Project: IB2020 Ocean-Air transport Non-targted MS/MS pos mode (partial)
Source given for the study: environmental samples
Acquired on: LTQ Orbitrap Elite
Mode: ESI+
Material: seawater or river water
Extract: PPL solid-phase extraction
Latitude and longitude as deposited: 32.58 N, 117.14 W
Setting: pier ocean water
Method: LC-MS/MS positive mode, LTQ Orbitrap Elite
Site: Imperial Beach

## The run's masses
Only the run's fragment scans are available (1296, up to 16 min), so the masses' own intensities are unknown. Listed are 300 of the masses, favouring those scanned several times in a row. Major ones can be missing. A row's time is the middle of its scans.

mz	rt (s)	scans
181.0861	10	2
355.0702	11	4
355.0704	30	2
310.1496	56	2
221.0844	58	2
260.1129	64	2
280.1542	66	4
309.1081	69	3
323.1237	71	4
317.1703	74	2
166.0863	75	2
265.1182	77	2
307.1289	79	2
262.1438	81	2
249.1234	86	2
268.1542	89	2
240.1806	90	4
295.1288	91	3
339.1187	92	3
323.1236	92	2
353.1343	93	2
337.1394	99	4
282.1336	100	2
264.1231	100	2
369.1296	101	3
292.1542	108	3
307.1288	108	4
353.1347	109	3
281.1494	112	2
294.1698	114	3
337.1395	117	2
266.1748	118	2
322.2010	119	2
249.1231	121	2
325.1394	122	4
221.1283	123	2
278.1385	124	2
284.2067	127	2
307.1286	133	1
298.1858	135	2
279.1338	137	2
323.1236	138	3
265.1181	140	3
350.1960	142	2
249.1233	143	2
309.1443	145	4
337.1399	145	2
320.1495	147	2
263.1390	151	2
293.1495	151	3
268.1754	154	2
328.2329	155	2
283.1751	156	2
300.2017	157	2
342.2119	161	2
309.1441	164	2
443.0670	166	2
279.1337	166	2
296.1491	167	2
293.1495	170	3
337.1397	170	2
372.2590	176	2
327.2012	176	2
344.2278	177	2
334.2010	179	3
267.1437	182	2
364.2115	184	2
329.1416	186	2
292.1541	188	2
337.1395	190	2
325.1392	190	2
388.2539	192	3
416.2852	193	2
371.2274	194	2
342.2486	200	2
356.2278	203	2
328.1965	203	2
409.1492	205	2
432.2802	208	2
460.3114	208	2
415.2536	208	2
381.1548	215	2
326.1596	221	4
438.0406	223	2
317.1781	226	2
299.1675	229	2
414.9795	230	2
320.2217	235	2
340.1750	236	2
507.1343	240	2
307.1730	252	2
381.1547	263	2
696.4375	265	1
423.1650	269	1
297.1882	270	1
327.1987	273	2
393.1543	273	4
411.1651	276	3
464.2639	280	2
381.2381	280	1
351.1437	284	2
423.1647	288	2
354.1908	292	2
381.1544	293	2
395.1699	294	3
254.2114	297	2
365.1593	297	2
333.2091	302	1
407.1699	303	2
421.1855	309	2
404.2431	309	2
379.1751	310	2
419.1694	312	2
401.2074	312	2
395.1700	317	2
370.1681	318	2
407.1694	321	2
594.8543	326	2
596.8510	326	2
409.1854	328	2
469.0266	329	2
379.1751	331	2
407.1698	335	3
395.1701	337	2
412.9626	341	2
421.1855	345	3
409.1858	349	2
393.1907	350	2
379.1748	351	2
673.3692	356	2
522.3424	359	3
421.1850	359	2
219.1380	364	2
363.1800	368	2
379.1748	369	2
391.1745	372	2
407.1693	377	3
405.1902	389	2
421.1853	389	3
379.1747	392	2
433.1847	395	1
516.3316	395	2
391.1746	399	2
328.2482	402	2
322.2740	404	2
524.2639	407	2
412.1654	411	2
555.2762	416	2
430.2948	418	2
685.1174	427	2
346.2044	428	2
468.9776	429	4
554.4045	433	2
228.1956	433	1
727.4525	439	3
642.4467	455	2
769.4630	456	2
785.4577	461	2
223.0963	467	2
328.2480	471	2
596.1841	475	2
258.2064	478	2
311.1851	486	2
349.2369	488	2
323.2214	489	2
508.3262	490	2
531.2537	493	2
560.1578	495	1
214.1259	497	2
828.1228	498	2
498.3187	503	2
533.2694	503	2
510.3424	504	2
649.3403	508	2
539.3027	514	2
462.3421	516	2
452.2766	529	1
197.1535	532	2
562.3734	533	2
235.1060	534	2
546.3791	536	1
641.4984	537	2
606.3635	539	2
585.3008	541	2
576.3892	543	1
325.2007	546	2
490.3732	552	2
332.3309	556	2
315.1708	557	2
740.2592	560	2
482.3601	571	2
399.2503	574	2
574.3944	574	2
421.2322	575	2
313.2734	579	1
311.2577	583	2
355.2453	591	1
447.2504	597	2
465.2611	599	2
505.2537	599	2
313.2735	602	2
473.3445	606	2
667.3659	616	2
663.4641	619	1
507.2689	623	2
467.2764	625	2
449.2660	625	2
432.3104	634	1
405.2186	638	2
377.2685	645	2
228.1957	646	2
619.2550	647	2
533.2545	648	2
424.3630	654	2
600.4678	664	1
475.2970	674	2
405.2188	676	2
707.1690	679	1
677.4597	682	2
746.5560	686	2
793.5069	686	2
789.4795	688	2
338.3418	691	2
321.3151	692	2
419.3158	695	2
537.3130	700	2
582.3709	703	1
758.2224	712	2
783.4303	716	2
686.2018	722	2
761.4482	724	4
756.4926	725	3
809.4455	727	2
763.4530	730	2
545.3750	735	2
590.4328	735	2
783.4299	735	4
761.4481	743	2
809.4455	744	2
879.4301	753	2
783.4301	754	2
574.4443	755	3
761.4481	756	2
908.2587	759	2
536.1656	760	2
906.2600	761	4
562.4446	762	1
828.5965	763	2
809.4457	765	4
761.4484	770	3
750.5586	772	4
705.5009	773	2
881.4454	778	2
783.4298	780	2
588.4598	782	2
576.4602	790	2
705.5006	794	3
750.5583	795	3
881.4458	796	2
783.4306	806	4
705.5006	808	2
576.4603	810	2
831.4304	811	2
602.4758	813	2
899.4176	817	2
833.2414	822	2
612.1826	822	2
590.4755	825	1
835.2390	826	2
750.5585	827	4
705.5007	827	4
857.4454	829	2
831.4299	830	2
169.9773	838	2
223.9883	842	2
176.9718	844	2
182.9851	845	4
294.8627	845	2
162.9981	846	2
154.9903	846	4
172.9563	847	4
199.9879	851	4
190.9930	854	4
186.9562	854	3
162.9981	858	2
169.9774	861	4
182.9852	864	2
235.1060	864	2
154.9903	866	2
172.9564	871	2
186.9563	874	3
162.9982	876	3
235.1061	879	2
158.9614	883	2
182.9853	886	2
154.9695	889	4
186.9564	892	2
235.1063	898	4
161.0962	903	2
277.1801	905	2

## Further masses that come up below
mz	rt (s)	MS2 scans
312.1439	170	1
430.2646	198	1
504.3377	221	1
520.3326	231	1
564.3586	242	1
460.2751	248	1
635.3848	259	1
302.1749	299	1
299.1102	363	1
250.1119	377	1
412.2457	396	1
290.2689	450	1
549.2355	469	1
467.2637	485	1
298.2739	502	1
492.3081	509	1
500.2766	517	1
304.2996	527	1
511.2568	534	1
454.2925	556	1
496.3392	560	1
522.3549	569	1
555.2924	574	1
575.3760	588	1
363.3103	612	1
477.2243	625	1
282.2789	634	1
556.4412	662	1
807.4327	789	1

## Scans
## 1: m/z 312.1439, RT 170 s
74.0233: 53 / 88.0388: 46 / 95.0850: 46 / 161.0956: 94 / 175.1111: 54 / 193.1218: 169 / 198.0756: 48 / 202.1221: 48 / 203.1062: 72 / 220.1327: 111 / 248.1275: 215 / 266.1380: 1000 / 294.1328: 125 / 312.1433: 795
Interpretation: Fragment formulas: 294.1328 C15H20NO5+, 266.1380 C14H20NO4+, 248.1275 C14H18NO3+, 193.1218 C12H17O2+. [M+H]+ of 3-Pyrrolidineacetic acid, 2-carboxy-4-[(1Z,3E,5R)-5-carboxy-1-methyl-1,3-hexadien-1-yl]-, (2S,3S,4S)- (C15H21NO6); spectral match. OC(=O)C1NCC(C(C)=CC=CC(C)C(=O)O)C1CC(=O)O

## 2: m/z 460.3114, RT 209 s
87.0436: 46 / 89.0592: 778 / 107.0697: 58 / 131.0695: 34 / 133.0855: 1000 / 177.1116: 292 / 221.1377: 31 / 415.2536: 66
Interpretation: Assigned product ions: 133.0855 C6H13O3+, 89.0592 C4H9O2+. [M+NH4]+ of C20H42O10; best candidate, uncertain: PEG-10EO, CCOCCOCCOCCOCCOCCOCCOCCOCCOCCO. Estimated probability 0.54. Class: Organooxygen compounds.
Possible structures for C20H42O10 [M+NH4]+ (probability): PEG-10EO, CCOCCOCCOCCOCCOCCOCCOCCOCCOCCO 54%; not listed 46%

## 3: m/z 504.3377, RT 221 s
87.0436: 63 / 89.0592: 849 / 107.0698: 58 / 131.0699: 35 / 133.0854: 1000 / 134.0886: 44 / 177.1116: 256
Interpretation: Fragment formulas: 133.0854 C6H13O3+, 89.0592 C4H9O2+. [M+NH4]+ of C22H46O11; best candidate, uncertain: CCOCCOCCOCCOCCOCCOCCOCCOCCOCCOCCO. Estimated probability 0.64.
Possible structures for C22H46O11 [M+NH4]+ (probability): CCOCCOCCOCCOCCOCCOCCOCCOCCOCCOCCO 64%; OCCOCCOCCOCCOCCCCOCCOCCOCCOCCOCCO 3%; not listed 33%

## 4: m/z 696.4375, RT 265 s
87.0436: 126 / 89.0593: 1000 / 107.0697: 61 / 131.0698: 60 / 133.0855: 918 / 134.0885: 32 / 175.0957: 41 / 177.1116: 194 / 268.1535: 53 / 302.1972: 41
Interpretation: [M+NH4]+ of C30H62O16, probably HO-PEG15-OH, OCCOCCOCCOCCOCCOCCOCCOCCOCCOCCOCCOCCOCCOCCOCCO. Estimated probability 0.89. Class: Organooxygen compounds.
Possible structures for C30H62O16 [M+NH4]+ (probability): HO-PEG15-OH, OCCOCCOCCOCCOCCOCCOCCOCCOCCOCCOCCOCCOCCOCCOCCO 89%; not listed 11%

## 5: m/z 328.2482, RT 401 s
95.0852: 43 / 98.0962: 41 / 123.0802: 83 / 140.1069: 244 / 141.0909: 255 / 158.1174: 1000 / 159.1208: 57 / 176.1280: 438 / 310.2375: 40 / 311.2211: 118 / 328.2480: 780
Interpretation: Losses from the precursor: NH3 to 311.2211. Assigned product ions: 176.1280 C8H18NO3+, 158.1174 C8H16NO2+, 141.0909 C8H13O2+. Likely CC(C)CC1NC(=O)CCCCCCCC(C)OC(=O)CC1O or a close isomer (C18H33NO4, [M+H]+). Estimated probability 0.76.
Possible structures for C18H33NO4 [M+H]+ (probability): CC(C)CC1NC(=O)CCCCCCCC(C)OC(=O)CC1O 32%; not listed 68%

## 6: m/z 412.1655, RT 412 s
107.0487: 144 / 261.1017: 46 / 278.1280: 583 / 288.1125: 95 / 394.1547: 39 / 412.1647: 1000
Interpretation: Level 2: Coelenteramide | C25H21N3O3 | [M+H]+ | OC(Cc1ccc(O)cc1)=Nc1ncc(-c2ccc(O)cc2)nc1Cc1ccccc1

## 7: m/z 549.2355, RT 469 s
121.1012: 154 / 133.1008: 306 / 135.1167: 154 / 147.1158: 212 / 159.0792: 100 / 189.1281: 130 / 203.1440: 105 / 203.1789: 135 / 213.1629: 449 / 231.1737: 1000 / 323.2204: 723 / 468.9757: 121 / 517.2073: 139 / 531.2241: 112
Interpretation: Losses from the precursor: H2O to 531.2241, CH4O to 517.2073. Fragments: 323.2204 C19H31O4+, 231.1737 C16H23O+, 213.1629 C16H21+. Tentatively the lipid SQMG 16:4 (C25H40O11S, [M+H]+). Estimated probability 0.63.

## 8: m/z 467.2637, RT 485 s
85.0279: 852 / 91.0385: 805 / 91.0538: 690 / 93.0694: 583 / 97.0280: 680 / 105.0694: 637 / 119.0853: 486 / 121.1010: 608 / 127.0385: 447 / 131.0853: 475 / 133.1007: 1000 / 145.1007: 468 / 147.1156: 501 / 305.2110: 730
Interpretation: Fragments: 133.1007 C10H13+, 105.0694 C8H9+, 97.0280 C5H5O2+, 91.0538 C7H7+, 91.0385 C3H7O3+, 85.0279 C4H5O2+. Probably MGMG 16:4, C25H40O9, as [M+H-H2O]+. Estimated probability 0.75.

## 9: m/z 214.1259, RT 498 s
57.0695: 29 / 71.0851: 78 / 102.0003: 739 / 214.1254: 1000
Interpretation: Fragments: 102.0003 C3H4NOS+, 71.0851 C5H11+. Octhilinone, CCCCCCCCn1sccc1=O; C11H19NOS, [M+H]+. No standard was run. Estimated probability 0.97.
Possible structures for C11H19NOS [M+H]+ (probability): Octhilinone, CCCCCCCCn1sccc1=O 97%; not listed 3%

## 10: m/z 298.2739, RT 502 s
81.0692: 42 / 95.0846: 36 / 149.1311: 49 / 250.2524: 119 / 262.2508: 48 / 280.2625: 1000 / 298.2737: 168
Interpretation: Losses from the precursor: H2O to 280.2625. Peaks explained: 280.2625 C18H34NO+, 250.2524 C17H32N+. Tentatively the lipid SPB 18:2;O2 (C18H35NO2, [M+H]+). Estimated probability 0.64.

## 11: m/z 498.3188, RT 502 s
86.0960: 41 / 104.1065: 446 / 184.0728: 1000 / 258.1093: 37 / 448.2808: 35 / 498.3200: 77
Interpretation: Peaks explained: 184.0728 C5H15NO4P+, 104.1065 C5H14NO+. Tentatively the lipid LPC 15:0;O (C23H48NO8P, [M+H]+). Estimated probability 0.88.

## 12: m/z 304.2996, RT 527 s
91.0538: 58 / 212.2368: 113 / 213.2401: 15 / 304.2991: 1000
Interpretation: Assigned product ions: 212.2368 C14H30N+, 91.0538 C7H7+. Benzododecinium, CCCCCCCCCCCC[N+](C)(C)Cc1ccccc1 or a close isomer (C21H38N, [M]+). Estimated probability 0.97. Class: Benzene and substituted derivatives.

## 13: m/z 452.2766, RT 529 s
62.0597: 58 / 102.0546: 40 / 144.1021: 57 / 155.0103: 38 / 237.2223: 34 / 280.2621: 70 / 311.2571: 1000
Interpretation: Assigned product ions: 311.2571 C19H35O3+, 280.2621 C18H34NO+, 144.1021 C7H14NO2+, 62.0597 C2H8NO+. Fragments are those of a lysophosphatidylethanolamine. Mass fits LPE 16:1, C21H42NO7P, as [M+H]+.

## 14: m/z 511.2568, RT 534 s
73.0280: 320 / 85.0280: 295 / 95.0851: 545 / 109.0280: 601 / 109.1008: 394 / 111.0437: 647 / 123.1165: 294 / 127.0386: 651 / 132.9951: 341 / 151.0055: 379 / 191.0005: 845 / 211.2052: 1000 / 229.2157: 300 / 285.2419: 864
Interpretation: Fragments: 285.2419 C17H33O3+, 211.2052 C14H27O+. Tentatively the lipid SQMG 14:0 (C23H44O11S, [M+H-H2O]+). Estimated probability 0.51.

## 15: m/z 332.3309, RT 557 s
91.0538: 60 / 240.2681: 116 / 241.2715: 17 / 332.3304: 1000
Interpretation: Fragment formulas: 240.2681 C16H34N+, 91.0538 C7H7+. Benzyl-dimethyl-tetradecylammonium, CCCCCCCCCCCCCC[N+](C)(C)Cc1ccccc1 or a close isomer (C23H42N, [M]+). Estimated probability 0.97. Class: Benzene and substituted derivatives.

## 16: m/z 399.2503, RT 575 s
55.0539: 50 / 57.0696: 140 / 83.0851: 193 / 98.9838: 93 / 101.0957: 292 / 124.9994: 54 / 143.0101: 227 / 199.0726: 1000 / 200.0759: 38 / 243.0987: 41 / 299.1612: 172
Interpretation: Assigned ions: 199.0726 C6H16O5P+, 143.0101 C2H8O5P+, 101.0957 C6H13O+, 83.0851 C6H11+. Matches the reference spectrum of Tri(butoxyethyl)phosphate. Formula C18H39O7P, ion [M+H]+, structure CCCCOCCOP(=O)(OCCOCCCC)OCCOCCCC. Compound class: Organic phosphoric acids and derivatives.

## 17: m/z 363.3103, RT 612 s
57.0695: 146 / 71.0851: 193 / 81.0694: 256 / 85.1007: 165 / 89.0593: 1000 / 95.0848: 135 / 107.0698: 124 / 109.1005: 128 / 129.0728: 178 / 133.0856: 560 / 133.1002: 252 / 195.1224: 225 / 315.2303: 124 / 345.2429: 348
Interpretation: Assigned product ions: 133.1002 C10H13+, 81.0694 C6H9+. Likely 3,6,9,12-Tetraoxatetracosan-1-ol, CCCCCCCCCCCCOCCOCCOCCOCCO or a close isomer (C20H42O5, [M+H]+). Estimated probability 0.73.
Possible structures for C20H42O5 [M+H]+ (probability): 3,6,9,12-Tetraoxatetracosan-1-ol, CCCCCCCCCCCCOCCOCCOCCOCCO 21%; not listed 79%

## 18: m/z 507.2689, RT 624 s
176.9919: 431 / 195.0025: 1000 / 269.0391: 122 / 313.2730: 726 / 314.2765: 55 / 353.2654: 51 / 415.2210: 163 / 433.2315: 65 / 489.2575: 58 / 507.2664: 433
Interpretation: Fragment formulas: 313.2730 C19H37O3+, 195.0025 C3H9NaO6P+, 176.9919 C3H7NaO5P+. Lipid LPG 16:0 (C22H45O9P, [M+Na]+); chains and positions are not fixed. Estimated probability 0.93.

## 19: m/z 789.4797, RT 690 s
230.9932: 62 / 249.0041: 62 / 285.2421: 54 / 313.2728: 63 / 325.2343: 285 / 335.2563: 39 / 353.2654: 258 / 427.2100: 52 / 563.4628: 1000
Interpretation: Assigned ions: 563.4628 C33H64NaO5+, 353.2654 C19H38NaO4+, 325.2343 C17H34NaO4+, 313.2728 C19H37O3+. Tentatively the lipid SQDG 30:0 (C39H74O12S, [M+Na]+). Estimated probability 0.53.

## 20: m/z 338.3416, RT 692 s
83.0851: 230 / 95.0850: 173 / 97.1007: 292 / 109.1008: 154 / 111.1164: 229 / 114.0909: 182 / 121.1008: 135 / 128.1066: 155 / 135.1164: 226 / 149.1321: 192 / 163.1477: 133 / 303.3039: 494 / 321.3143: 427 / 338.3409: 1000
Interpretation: Assigned ions: 321.3143 C22H41O+, 303.3039 C22H39+, 97.1007 C7H13+, 83.0851 C6H11+. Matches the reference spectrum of FA 22:1 amide: C22H43NO, ion [M+H]+. Compound class: fatty acid amide.

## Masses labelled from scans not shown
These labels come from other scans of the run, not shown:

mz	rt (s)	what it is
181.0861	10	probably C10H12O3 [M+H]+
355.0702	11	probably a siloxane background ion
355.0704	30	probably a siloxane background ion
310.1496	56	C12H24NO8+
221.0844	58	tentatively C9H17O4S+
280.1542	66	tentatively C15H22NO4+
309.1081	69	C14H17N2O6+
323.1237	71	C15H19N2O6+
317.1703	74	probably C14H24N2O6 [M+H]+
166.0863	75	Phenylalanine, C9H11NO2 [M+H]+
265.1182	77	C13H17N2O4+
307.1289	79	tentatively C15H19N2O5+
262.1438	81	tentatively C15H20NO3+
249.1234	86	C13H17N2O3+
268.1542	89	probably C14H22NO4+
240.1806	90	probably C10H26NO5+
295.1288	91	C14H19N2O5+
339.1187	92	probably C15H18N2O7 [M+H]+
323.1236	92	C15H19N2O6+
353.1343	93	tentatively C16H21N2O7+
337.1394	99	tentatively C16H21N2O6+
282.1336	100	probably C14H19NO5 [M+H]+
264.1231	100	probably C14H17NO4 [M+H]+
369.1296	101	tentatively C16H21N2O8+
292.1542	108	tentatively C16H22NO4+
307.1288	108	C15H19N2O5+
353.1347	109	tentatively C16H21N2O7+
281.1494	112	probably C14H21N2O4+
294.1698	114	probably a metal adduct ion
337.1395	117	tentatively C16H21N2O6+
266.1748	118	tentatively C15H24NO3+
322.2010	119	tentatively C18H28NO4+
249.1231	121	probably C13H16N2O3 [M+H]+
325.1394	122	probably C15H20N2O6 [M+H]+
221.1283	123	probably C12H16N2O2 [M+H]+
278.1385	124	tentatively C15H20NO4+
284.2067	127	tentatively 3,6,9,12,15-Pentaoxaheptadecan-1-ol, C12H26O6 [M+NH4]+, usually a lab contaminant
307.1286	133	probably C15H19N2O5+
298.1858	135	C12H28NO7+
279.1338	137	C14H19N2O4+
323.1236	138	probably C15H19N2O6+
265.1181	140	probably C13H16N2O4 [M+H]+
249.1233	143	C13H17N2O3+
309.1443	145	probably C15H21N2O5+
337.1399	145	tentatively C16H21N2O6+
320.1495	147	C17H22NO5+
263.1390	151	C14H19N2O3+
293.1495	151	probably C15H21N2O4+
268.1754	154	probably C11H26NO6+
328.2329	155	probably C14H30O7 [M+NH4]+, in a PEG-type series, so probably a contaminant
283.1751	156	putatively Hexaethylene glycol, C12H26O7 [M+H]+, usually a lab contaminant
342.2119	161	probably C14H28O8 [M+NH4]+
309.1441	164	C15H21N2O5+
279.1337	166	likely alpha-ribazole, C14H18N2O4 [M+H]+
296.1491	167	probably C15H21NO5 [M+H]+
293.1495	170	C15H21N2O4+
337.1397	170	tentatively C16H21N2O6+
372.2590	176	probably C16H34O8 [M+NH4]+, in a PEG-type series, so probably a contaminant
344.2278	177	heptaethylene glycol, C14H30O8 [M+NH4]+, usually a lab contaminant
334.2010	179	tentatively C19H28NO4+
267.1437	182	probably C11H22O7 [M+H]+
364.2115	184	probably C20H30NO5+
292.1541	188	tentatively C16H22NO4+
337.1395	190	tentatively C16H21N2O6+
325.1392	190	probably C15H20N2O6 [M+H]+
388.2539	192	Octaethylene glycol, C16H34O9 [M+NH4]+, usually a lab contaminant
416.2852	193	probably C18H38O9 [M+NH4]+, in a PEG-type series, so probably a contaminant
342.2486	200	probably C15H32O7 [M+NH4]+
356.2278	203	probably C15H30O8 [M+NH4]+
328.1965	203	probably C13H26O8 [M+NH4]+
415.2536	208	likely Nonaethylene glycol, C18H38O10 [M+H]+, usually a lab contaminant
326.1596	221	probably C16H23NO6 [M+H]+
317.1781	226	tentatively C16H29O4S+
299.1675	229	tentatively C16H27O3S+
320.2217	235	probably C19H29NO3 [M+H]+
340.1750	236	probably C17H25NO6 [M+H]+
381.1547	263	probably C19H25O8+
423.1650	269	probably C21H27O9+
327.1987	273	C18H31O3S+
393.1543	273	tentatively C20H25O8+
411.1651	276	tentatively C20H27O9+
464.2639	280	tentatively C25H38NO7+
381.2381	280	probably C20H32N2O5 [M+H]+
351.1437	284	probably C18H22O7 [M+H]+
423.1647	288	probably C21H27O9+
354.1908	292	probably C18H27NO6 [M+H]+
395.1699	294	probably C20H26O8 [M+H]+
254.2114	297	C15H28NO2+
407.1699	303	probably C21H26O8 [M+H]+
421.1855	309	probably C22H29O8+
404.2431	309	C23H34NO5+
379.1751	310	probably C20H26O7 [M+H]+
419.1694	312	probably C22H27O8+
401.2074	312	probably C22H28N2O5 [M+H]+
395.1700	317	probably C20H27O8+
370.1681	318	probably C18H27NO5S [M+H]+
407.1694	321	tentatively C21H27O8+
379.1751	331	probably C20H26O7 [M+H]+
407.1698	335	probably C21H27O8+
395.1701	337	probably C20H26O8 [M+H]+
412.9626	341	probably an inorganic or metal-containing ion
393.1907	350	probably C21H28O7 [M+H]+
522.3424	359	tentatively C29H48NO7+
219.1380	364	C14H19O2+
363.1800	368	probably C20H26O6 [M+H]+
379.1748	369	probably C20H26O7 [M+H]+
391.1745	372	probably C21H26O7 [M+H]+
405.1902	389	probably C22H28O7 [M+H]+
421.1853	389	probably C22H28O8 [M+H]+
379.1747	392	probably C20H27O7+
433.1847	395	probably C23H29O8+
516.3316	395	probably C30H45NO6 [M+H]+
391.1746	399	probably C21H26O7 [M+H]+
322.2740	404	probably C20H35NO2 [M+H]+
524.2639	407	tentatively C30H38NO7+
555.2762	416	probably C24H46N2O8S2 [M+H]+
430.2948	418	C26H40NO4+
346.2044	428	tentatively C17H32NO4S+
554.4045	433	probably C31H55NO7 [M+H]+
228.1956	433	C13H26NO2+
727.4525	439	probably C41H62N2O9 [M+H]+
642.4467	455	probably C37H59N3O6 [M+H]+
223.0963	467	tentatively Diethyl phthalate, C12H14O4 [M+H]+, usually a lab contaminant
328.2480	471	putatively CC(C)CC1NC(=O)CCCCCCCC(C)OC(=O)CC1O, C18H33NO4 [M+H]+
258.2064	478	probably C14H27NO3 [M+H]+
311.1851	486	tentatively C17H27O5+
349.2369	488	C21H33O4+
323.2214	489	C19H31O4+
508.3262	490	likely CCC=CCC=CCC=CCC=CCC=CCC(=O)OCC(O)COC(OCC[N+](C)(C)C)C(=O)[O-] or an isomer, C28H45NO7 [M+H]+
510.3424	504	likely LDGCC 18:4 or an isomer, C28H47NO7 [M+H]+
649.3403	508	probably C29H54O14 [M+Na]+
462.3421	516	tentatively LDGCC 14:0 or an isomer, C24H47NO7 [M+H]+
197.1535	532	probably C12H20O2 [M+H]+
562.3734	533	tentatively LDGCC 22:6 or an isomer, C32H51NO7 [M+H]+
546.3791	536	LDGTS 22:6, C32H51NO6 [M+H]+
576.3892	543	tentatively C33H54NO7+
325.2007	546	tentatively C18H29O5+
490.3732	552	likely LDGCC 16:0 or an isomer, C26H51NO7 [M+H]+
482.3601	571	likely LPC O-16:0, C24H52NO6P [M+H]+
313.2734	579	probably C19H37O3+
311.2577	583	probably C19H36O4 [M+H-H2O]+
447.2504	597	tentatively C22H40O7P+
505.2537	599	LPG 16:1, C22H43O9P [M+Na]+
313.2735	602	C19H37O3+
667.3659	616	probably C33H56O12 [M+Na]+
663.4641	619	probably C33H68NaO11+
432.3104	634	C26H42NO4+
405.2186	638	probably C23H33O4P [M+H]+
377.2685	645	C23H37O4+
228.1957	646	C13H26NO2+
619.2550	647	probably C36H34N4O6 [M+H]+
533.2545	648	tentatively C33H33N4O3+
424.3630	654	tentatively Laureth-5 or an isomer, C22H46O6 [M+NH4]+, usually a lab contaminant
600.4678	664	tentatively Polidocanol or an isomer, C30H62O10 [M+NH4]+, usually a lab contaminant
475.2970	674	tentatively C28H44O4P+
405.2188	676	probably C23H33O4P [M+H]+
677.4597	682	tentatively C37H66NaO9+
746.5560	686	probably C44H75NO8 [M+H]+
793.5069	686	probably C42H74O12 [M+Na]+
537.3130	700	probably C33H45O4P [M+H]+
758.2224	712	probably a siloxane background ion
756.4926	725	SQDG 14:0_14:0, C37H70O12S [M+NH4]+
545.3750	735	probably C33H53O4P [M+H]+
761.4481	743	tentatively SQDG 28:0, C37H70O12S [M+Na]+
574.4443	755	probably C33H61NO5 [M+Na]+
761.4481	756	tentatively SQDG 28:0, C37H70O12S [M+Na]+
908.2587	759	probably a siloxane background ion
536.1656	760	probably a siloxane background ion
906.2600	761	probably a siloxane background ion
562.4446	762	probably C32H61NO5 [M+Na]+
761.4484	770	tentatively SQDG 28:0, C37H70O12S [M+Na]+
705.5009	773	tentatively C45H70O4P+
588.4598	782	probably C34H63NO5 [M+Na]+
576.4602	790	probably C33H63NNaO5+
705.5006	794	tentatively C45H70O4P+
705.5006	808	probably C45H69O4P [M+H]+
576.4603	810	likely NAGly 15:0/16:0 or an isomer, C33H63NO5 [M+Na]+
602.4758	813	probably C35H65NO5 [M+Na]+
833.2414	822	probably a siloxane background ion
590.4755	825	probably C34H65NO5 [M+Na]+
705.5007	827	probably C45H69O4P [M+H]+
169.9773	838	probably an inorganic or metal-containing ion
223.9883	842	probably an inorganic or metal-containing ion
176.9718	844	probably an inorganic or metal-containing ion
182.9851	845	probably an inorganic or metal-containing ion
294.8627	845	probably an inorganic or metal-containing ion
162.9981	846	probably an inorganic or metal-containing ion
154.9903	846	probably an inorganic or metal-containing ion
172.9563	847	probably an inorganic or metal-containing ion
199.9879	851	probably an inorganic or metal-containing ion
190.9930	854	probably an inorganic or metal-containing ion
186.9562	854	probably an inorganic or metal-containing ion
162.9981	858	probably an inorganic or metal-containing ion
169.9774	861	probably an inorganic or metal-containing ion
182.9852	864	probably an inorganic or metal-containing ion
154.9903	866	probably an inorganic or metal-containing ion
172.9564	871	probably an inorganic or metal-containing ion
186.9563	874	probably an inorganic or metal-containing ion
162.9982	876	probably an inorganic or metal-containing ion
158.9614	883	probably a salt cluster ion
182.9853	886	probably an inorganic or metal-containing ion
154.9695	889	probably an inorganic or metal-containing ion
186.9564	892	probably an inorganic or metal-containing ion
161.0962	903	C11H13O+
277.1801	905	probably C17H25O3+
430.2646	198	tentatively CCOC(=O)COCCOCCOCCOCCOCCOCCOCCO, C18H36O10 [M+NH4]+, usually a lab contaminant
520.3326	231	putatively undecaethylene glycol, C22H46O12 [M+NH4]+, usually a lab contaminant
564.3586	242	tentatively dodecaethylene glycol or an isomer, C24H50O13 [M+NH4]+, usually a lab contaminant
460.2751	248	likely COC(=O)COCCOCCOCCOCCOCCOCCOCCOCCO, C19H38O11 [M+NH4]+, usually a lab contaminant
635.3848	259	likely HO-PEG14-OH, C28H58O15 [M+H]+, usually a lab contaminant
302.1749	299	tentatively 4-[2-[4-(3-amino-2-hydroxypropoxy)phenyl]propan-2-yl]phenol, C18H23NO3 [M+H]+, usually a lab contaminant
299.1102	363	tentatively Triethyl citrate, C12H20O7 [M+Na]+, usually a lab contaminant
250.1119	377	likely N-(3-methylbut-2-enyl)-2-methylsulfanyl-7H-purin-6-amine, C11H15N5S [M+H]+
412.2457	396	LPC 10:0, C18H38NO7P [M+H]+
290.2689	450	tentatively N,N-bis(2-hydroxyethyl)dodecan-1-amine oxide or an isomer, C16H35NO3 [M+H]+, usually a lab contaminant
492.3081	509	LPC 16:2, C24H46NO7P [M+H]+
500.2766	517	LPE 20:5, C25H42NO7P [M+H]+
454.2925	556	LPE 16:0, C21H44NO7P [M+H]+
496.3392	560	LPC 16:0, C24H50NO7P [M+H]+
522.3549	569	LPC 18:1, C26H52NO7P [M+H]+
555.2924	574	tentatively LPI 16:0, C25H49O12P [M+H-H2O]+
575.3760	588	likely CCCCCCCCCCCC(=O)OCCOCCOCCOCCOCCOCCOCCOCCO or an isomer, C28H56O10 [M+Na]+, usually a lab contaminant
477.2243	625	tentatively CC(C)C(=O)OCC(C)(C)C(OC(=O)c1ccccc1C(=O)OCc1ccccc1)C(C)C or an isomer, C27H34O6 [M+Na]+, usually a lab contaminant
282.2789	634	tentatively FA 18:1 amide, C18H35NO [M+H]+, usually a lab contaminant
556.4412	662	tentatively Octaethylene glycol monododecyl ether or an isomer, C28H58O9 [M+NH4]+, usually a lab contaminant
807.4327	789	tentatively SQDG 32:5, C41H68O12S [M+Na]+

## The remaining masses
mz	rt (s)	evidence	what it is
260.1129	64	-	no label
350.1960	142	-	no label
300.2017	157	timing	probably [M+NH4]+ of the molecule that gives 283.1751 (putatively Hexaethylene glycol), usually a lab contaminant
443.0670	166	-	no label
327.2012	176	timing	probably [M+H]+ of the molecule that gives 344.2278 (heptaethylene glycol), usually a lab contaminant
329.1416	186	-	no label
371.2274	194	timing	probably [M+H]+ of the molecule that gives 388.2539 (Octaethylene glycol), usually a lab contaminant
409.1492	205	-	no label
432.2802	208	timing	probably [M+NH4]+ of the molecule that gives 415.2536 (likely Nonaethylene glycol), usually a lab contaminant
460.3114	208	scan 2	tentatively PEG-10EO, C20H42O10 [M+NH4]+, usually a lab contaminant
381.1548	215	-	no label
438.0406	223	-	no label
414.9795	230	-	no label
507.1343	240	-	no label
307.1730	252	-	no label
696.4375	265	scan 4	likely HO-PEG15-OH, C30H62O16 [M+NH4]+, usually a lab contaminant
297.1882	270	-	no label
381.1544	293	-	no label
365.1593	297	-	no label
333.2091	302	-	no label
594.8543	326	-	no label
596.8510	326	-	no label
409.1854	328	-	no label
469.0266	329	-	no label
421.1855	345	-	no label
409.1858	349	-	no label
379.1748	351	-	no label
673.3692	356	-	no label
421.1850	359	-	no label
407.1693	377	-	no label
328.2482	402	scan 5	likely CC(C)CC1NC(=O)CCCCCCCC(C)OC(=O)CC1O or an isomer, C18H33NO4 [M+H]+
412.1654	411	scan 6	putatively Coelenteramide, C25H21N3O3 [M+H]+
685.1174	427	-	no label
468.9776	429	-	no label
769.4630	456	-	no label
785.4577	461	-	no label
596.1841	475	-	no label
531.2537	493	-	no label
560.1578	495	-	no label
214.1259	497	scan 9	Octhilinone, C11H19NOS [M+H]+, usually a lab contaminant
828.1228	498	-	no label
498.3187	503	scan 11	tentatively LPC 15:0;O, C23H48NO8P [M+H]+
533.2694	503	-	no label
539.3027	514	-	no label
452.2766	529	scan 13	LPE 16:1, C21H42NO7P [M+H]+
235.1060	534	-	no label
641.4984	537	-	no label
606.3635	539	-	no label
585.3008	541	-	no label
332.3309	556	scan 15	Benzyl-dimethyl-tetradecylammonium or an isomer, C23H42N [M]+, usually a lab contaminant
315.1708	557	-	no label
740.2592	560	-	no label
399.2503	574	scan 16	putatively Tri(butoxyethyl)phosphate, C18H39O7P [M+H]+, usually a lab contaminant
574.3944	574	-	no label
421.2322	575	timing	probably [M+Na]+ of the molecule that gives 399.2503 (putatively Tri(butoxyethyl)phosphate), usually a lab contaminant
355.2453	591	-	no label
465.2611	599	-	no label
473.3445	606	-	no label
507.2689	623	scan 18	LPG 16:0, C22H45O9P [M+Na]+
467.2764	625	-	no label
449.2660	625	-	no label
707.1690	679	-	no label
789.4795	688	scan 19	tentatively SQDG 30:0, C39H74O12S [M+Na]+
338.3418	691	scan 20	putatively FA 22:1 amide, C22H43NO [M+H]+, usually a lab contaminant
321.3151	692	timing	probably [M+H-NH3]+ of the molecule that gives 338.3418 (putatively FA 22:1 amide), usually a lab contaminant
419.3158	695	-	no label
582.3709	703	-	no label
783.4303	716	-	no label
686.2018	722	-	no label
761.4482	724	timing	probably [M+Na]+ of the molecule that gives 756.4926 (SQDG 14:0_14:0)
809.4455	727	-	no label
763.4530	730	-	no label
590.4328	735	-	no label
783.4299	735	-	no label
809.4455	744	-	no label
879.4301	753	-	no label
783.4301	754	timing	probably [M+2Na-H]+ of the molecule that gives 761.4481 (tentatively SQDG 28:0)
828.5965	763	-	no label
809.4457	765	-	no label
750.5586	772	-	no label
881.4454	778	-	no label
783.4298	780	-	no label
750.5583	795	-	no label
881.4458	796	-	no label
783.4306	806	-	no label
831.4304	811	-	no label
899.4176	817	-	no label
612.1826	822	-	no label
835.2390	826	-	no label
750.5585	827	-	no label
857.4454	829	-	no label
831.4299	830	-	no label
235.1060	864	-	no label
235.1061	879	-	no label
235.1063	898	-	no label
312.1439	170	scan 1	putatively 3-Pyrrolidineacetic acid, 2-carboxy-4-[(1Z,3E,5R)-5-carboxy-1-methyl-1,3-hexadien-1-yl]-, (2S,3S,4S)-, C15H21NO6 [M+H]+
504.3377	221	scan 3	tentatively CCOCCOCCOCCOCCOCCOCCOCCOCCOCCOCCO, C22H46O11 [M+NH4]+, usually a lab contaminant
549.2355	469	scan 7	tentatively SQMG 16:4, C25H40O11S [M+H]+
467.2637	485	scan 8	likely MGMG 16:4, C25H40O9 [M+H-H2O]+
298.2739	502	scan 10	tentatively SPB 18:2;O2, C18H35NO2 [M+H]+
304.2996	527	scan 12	Benzododecinium or an isomer, C21H38N [M]+, usually a lab contaminant
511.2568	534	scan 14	tentatively SQMG 14:0, C23H44O11S [M+H-H2O]+
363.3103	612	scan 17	likely 3,6,9,12-Tetraoxatetracosan-1-ol or an isomer, C20H42O5 [M+H]+, usually a lab contaminant

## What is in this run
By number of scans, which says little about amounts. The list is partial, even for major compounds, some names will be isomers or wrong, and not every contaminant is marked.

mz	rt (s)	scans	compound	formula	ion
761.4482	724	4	SQDG 14:0_14:0	C37H70O12S	probably [M+Na]+
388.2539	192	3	Octaethylene glycol, usually a lab contaminant	C16H34O9	[M+NH4]+
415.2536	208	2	likely Nonaethylene glycol, usually a lab contaminant	C18H38O10	[M+H]+
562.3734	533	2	tentatively LDGCC 22:6 or an isomer	C32H51NO7	[M+H]+
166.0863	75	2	Phenylalanine	C9H11NO2	[M+H]+
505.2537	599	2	LPG 16:1	C22H43O9P	[M+Na]+
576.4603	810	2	likely NAGly 15:0/16:0 or an isomer	C33H63NO5	[M+Na]+
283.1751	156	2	putatively Hexaethylene glycol, usually a lab contaminant	C12H26O7	[M+H]+
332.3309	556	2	Benzyl-dimethyl-tetradecylammonium or an isomer, usually a lab contaminant	C23H42N	[M]+
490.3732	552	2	likely LDGCC 16:0 or an isomer	C26H51NO7	[M+H]+
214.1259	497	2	Octhilinone, usually a lab contaminant	C11H19NOS	[M+H]+
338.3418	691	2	putatively FA 22:1 amide, usually a lab contaminant	C22H43NO	[M+H]+
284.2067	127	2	tentatively 3,6,9,12,15-Pentaoxaheptadecan-1-ol, usually a lab contaminant	C12H26O6	[M+NH4]+
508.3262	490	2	likely CCC=CCC=CCC=CCC=CCC=CCC(=O)OCC(O)COC(OCC[N+](C)(C)C)C(=O)[O-] or an isomer	C28H45NO7	[M+H]+
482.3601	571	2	likely LPC O-16:0	C24H52NO6P	[M+H]+
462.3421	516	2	tentatively LDGCC 14:0 or an isomer	C24H47NO7	[M+H]+
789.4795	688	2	tentatively SQDG 30:0	C39H74O12S	[M+Na]+
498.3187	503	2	tentatively LPC 15:0;O	C23H48NO8P	[M+H]+
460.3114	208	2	tentatively PEG-10EO, usually a lab contaminant	C20H42O10	[M+NH4]+
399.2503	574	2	putatively Tri(butoxyethyl)phosphate, usually a lab contaminant	C18H39O7P	[M+H]+
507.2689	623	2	LPG 16:0	C22H45O9P	[M+Na]+
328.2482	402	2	likely CC(C)CC1NC(=O)CCCCCCCC(C)OC(=O)CC1O or an isomer	C18H33NO4	[M+H]+
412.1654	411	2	putatively Coelenteramide	C25H21N3O3	[M+H]+
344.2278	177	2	heptaethylene glycol, usually a lab contaminant	C14H30O8	[M+NH4]+
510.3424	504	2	likely LDGCC 18:4 or an isomer	C28H47NO7	[M+H]+
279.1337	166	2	likely alpha-ribazole	C14H18N2O4	[M+H]+
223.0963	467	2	tentatively Diethyl phthalate, usually a lab contaminant	C12H14O4	[M+H]+
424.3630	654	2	tentatively Laureth-5 or an isomer, usually a lab contaminant	C22H46O6	[M+NH4]+
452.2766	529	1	LPE 16:1	C21H42NO7P	[M+H]+
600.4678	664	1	tentatively Polidocanol or an isomer, usually a lab contaminant	C30H62O10	[M+NH4]+
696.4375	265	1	likely HO-PEG15-OH, usually a lab contaminant	C30H62O16	[M+NH4]+
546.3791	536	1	LDGTS 22:6	C32H51NO6	[M+H]+
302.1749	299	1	tentatively 4-[2-[4-(3-amino-2-hydroxypropoxy)phenyl]propan-2-yl]phenol, usually a lab contaminant	C18H23NO3	[M+H]+
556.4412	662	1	tentatively Octaethylene glycol monododecyl ether or an isomer, usually a lab contaminant	C28H58O9	[M+NH4]+
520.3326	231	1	putatively undecaethylene glycol, usually a lab contaminant	C22H46O12	[M+NH4]+
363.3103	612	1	likely 3,6,9,12-Tetraoxatetracosan-1-ol or an isomer, usually a lab contaminant	C20H42O5	[M+H]+
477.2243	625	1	tentatively CC(C)C(=O)OCC(C)(C)C(OC(=O)c1ccccc1C(=O)OCc1ccccc1)C(C)C or an isomer, usually a lab contaminant	C27H34O6	[M+Na]+
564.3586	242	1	tentatively dodecaethylene glycol or an isomer, usually a lab contaminant	C24H50O13	[M+NH4]+
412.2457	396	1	LPC 10:0	C18H38NO7P	[M+H]+
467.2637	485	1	likely MGMG 16:4	C25H40O9	[M+H-H2O]+
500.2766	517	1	LPE 20:5	C25H42NO7P	[M+H]+
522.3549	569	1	LPC 18:1	C26H52NO7P	[M+H]+
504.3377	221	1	tentatively CCOCCOCCOCCOCCOCCOCCOCCOCCOCCOCCO, usually a lab contaminant	C22H46O11	[M+NH4]+
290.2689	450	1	tentatively N,N-bis(2-hydroxyethyl)dodecan-1-amine oxide or an isomer, usually a lab contaminant	C16H35NO3	[M+H]+
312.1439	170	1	putatively 3-Pyrrolidineacetic acid, 2-carboxy-4-[(1Z,3E,5R)-5-carboxy-1-methyl-1,3-hexadien-1-yl]-, (2S,3S,4S)-	C15H21NO6	[M+H]+
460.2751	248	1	likely COC(=O)COCCOCCOCCOCCOCCOCCOCCOCCO, usually a lab contaminant	C19H38O11	[M+NH4]+
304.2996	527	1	Benzododecinium or an isomer, usually a lab contaminant	C21H38N	[M]+
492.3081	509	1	LPC 16:2	C24H46NO7P	[M+H]+
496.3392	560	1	LPC 16:0	C24H50NO7P	[M+H]+
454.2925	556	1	LPE 16:0	C21H44NO7P	[M+H]+
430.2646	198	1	tentatively CCOC(=O)COCCOCCOCCOCCOCCOCCOCCO, usually a lab contaminant	C18H36O10	[M+NH4]+
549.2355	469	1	tentatively SQMG 16:4	C25H40O11S	[M+H]+
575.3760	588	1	likely CCCCCCCCCCCC(=O)OCCOCCOCCOCCOCCOCCOCCOCCO or an isomer, usually a lab contaminant	C28H56O10	[M+Na]+
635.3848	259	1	likely HO-PEG14-OH, usually a lab contaminant	C28H58O15	[M+H]+
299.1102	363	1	tentatively Triethyl citrate, usually a lab contaminant	C12H20O7	[M+Na]+
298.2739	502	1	tentatively SPB 18:2;O2	C18H35NO2	[M+H]+
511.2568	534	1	tentatively SQMG 14:0	C23H44O11S	[M+H-H2O]+
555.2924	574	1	tentatively LPI 16:0	C25H49O12P	[M+H-H2O]+
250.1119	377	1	likely N-(3-methylbut-2-enyl)-2-methylsulfanyl-7H-purin-6-amine	C11H15N5S	[M+H]+
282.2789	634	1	tentatively FA 18:1 amide, usually a lab contaminant	C18H35NO	[M+H]+
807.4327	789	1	tentatively SQDG 32:5	C41H68O12S	[M+Na]+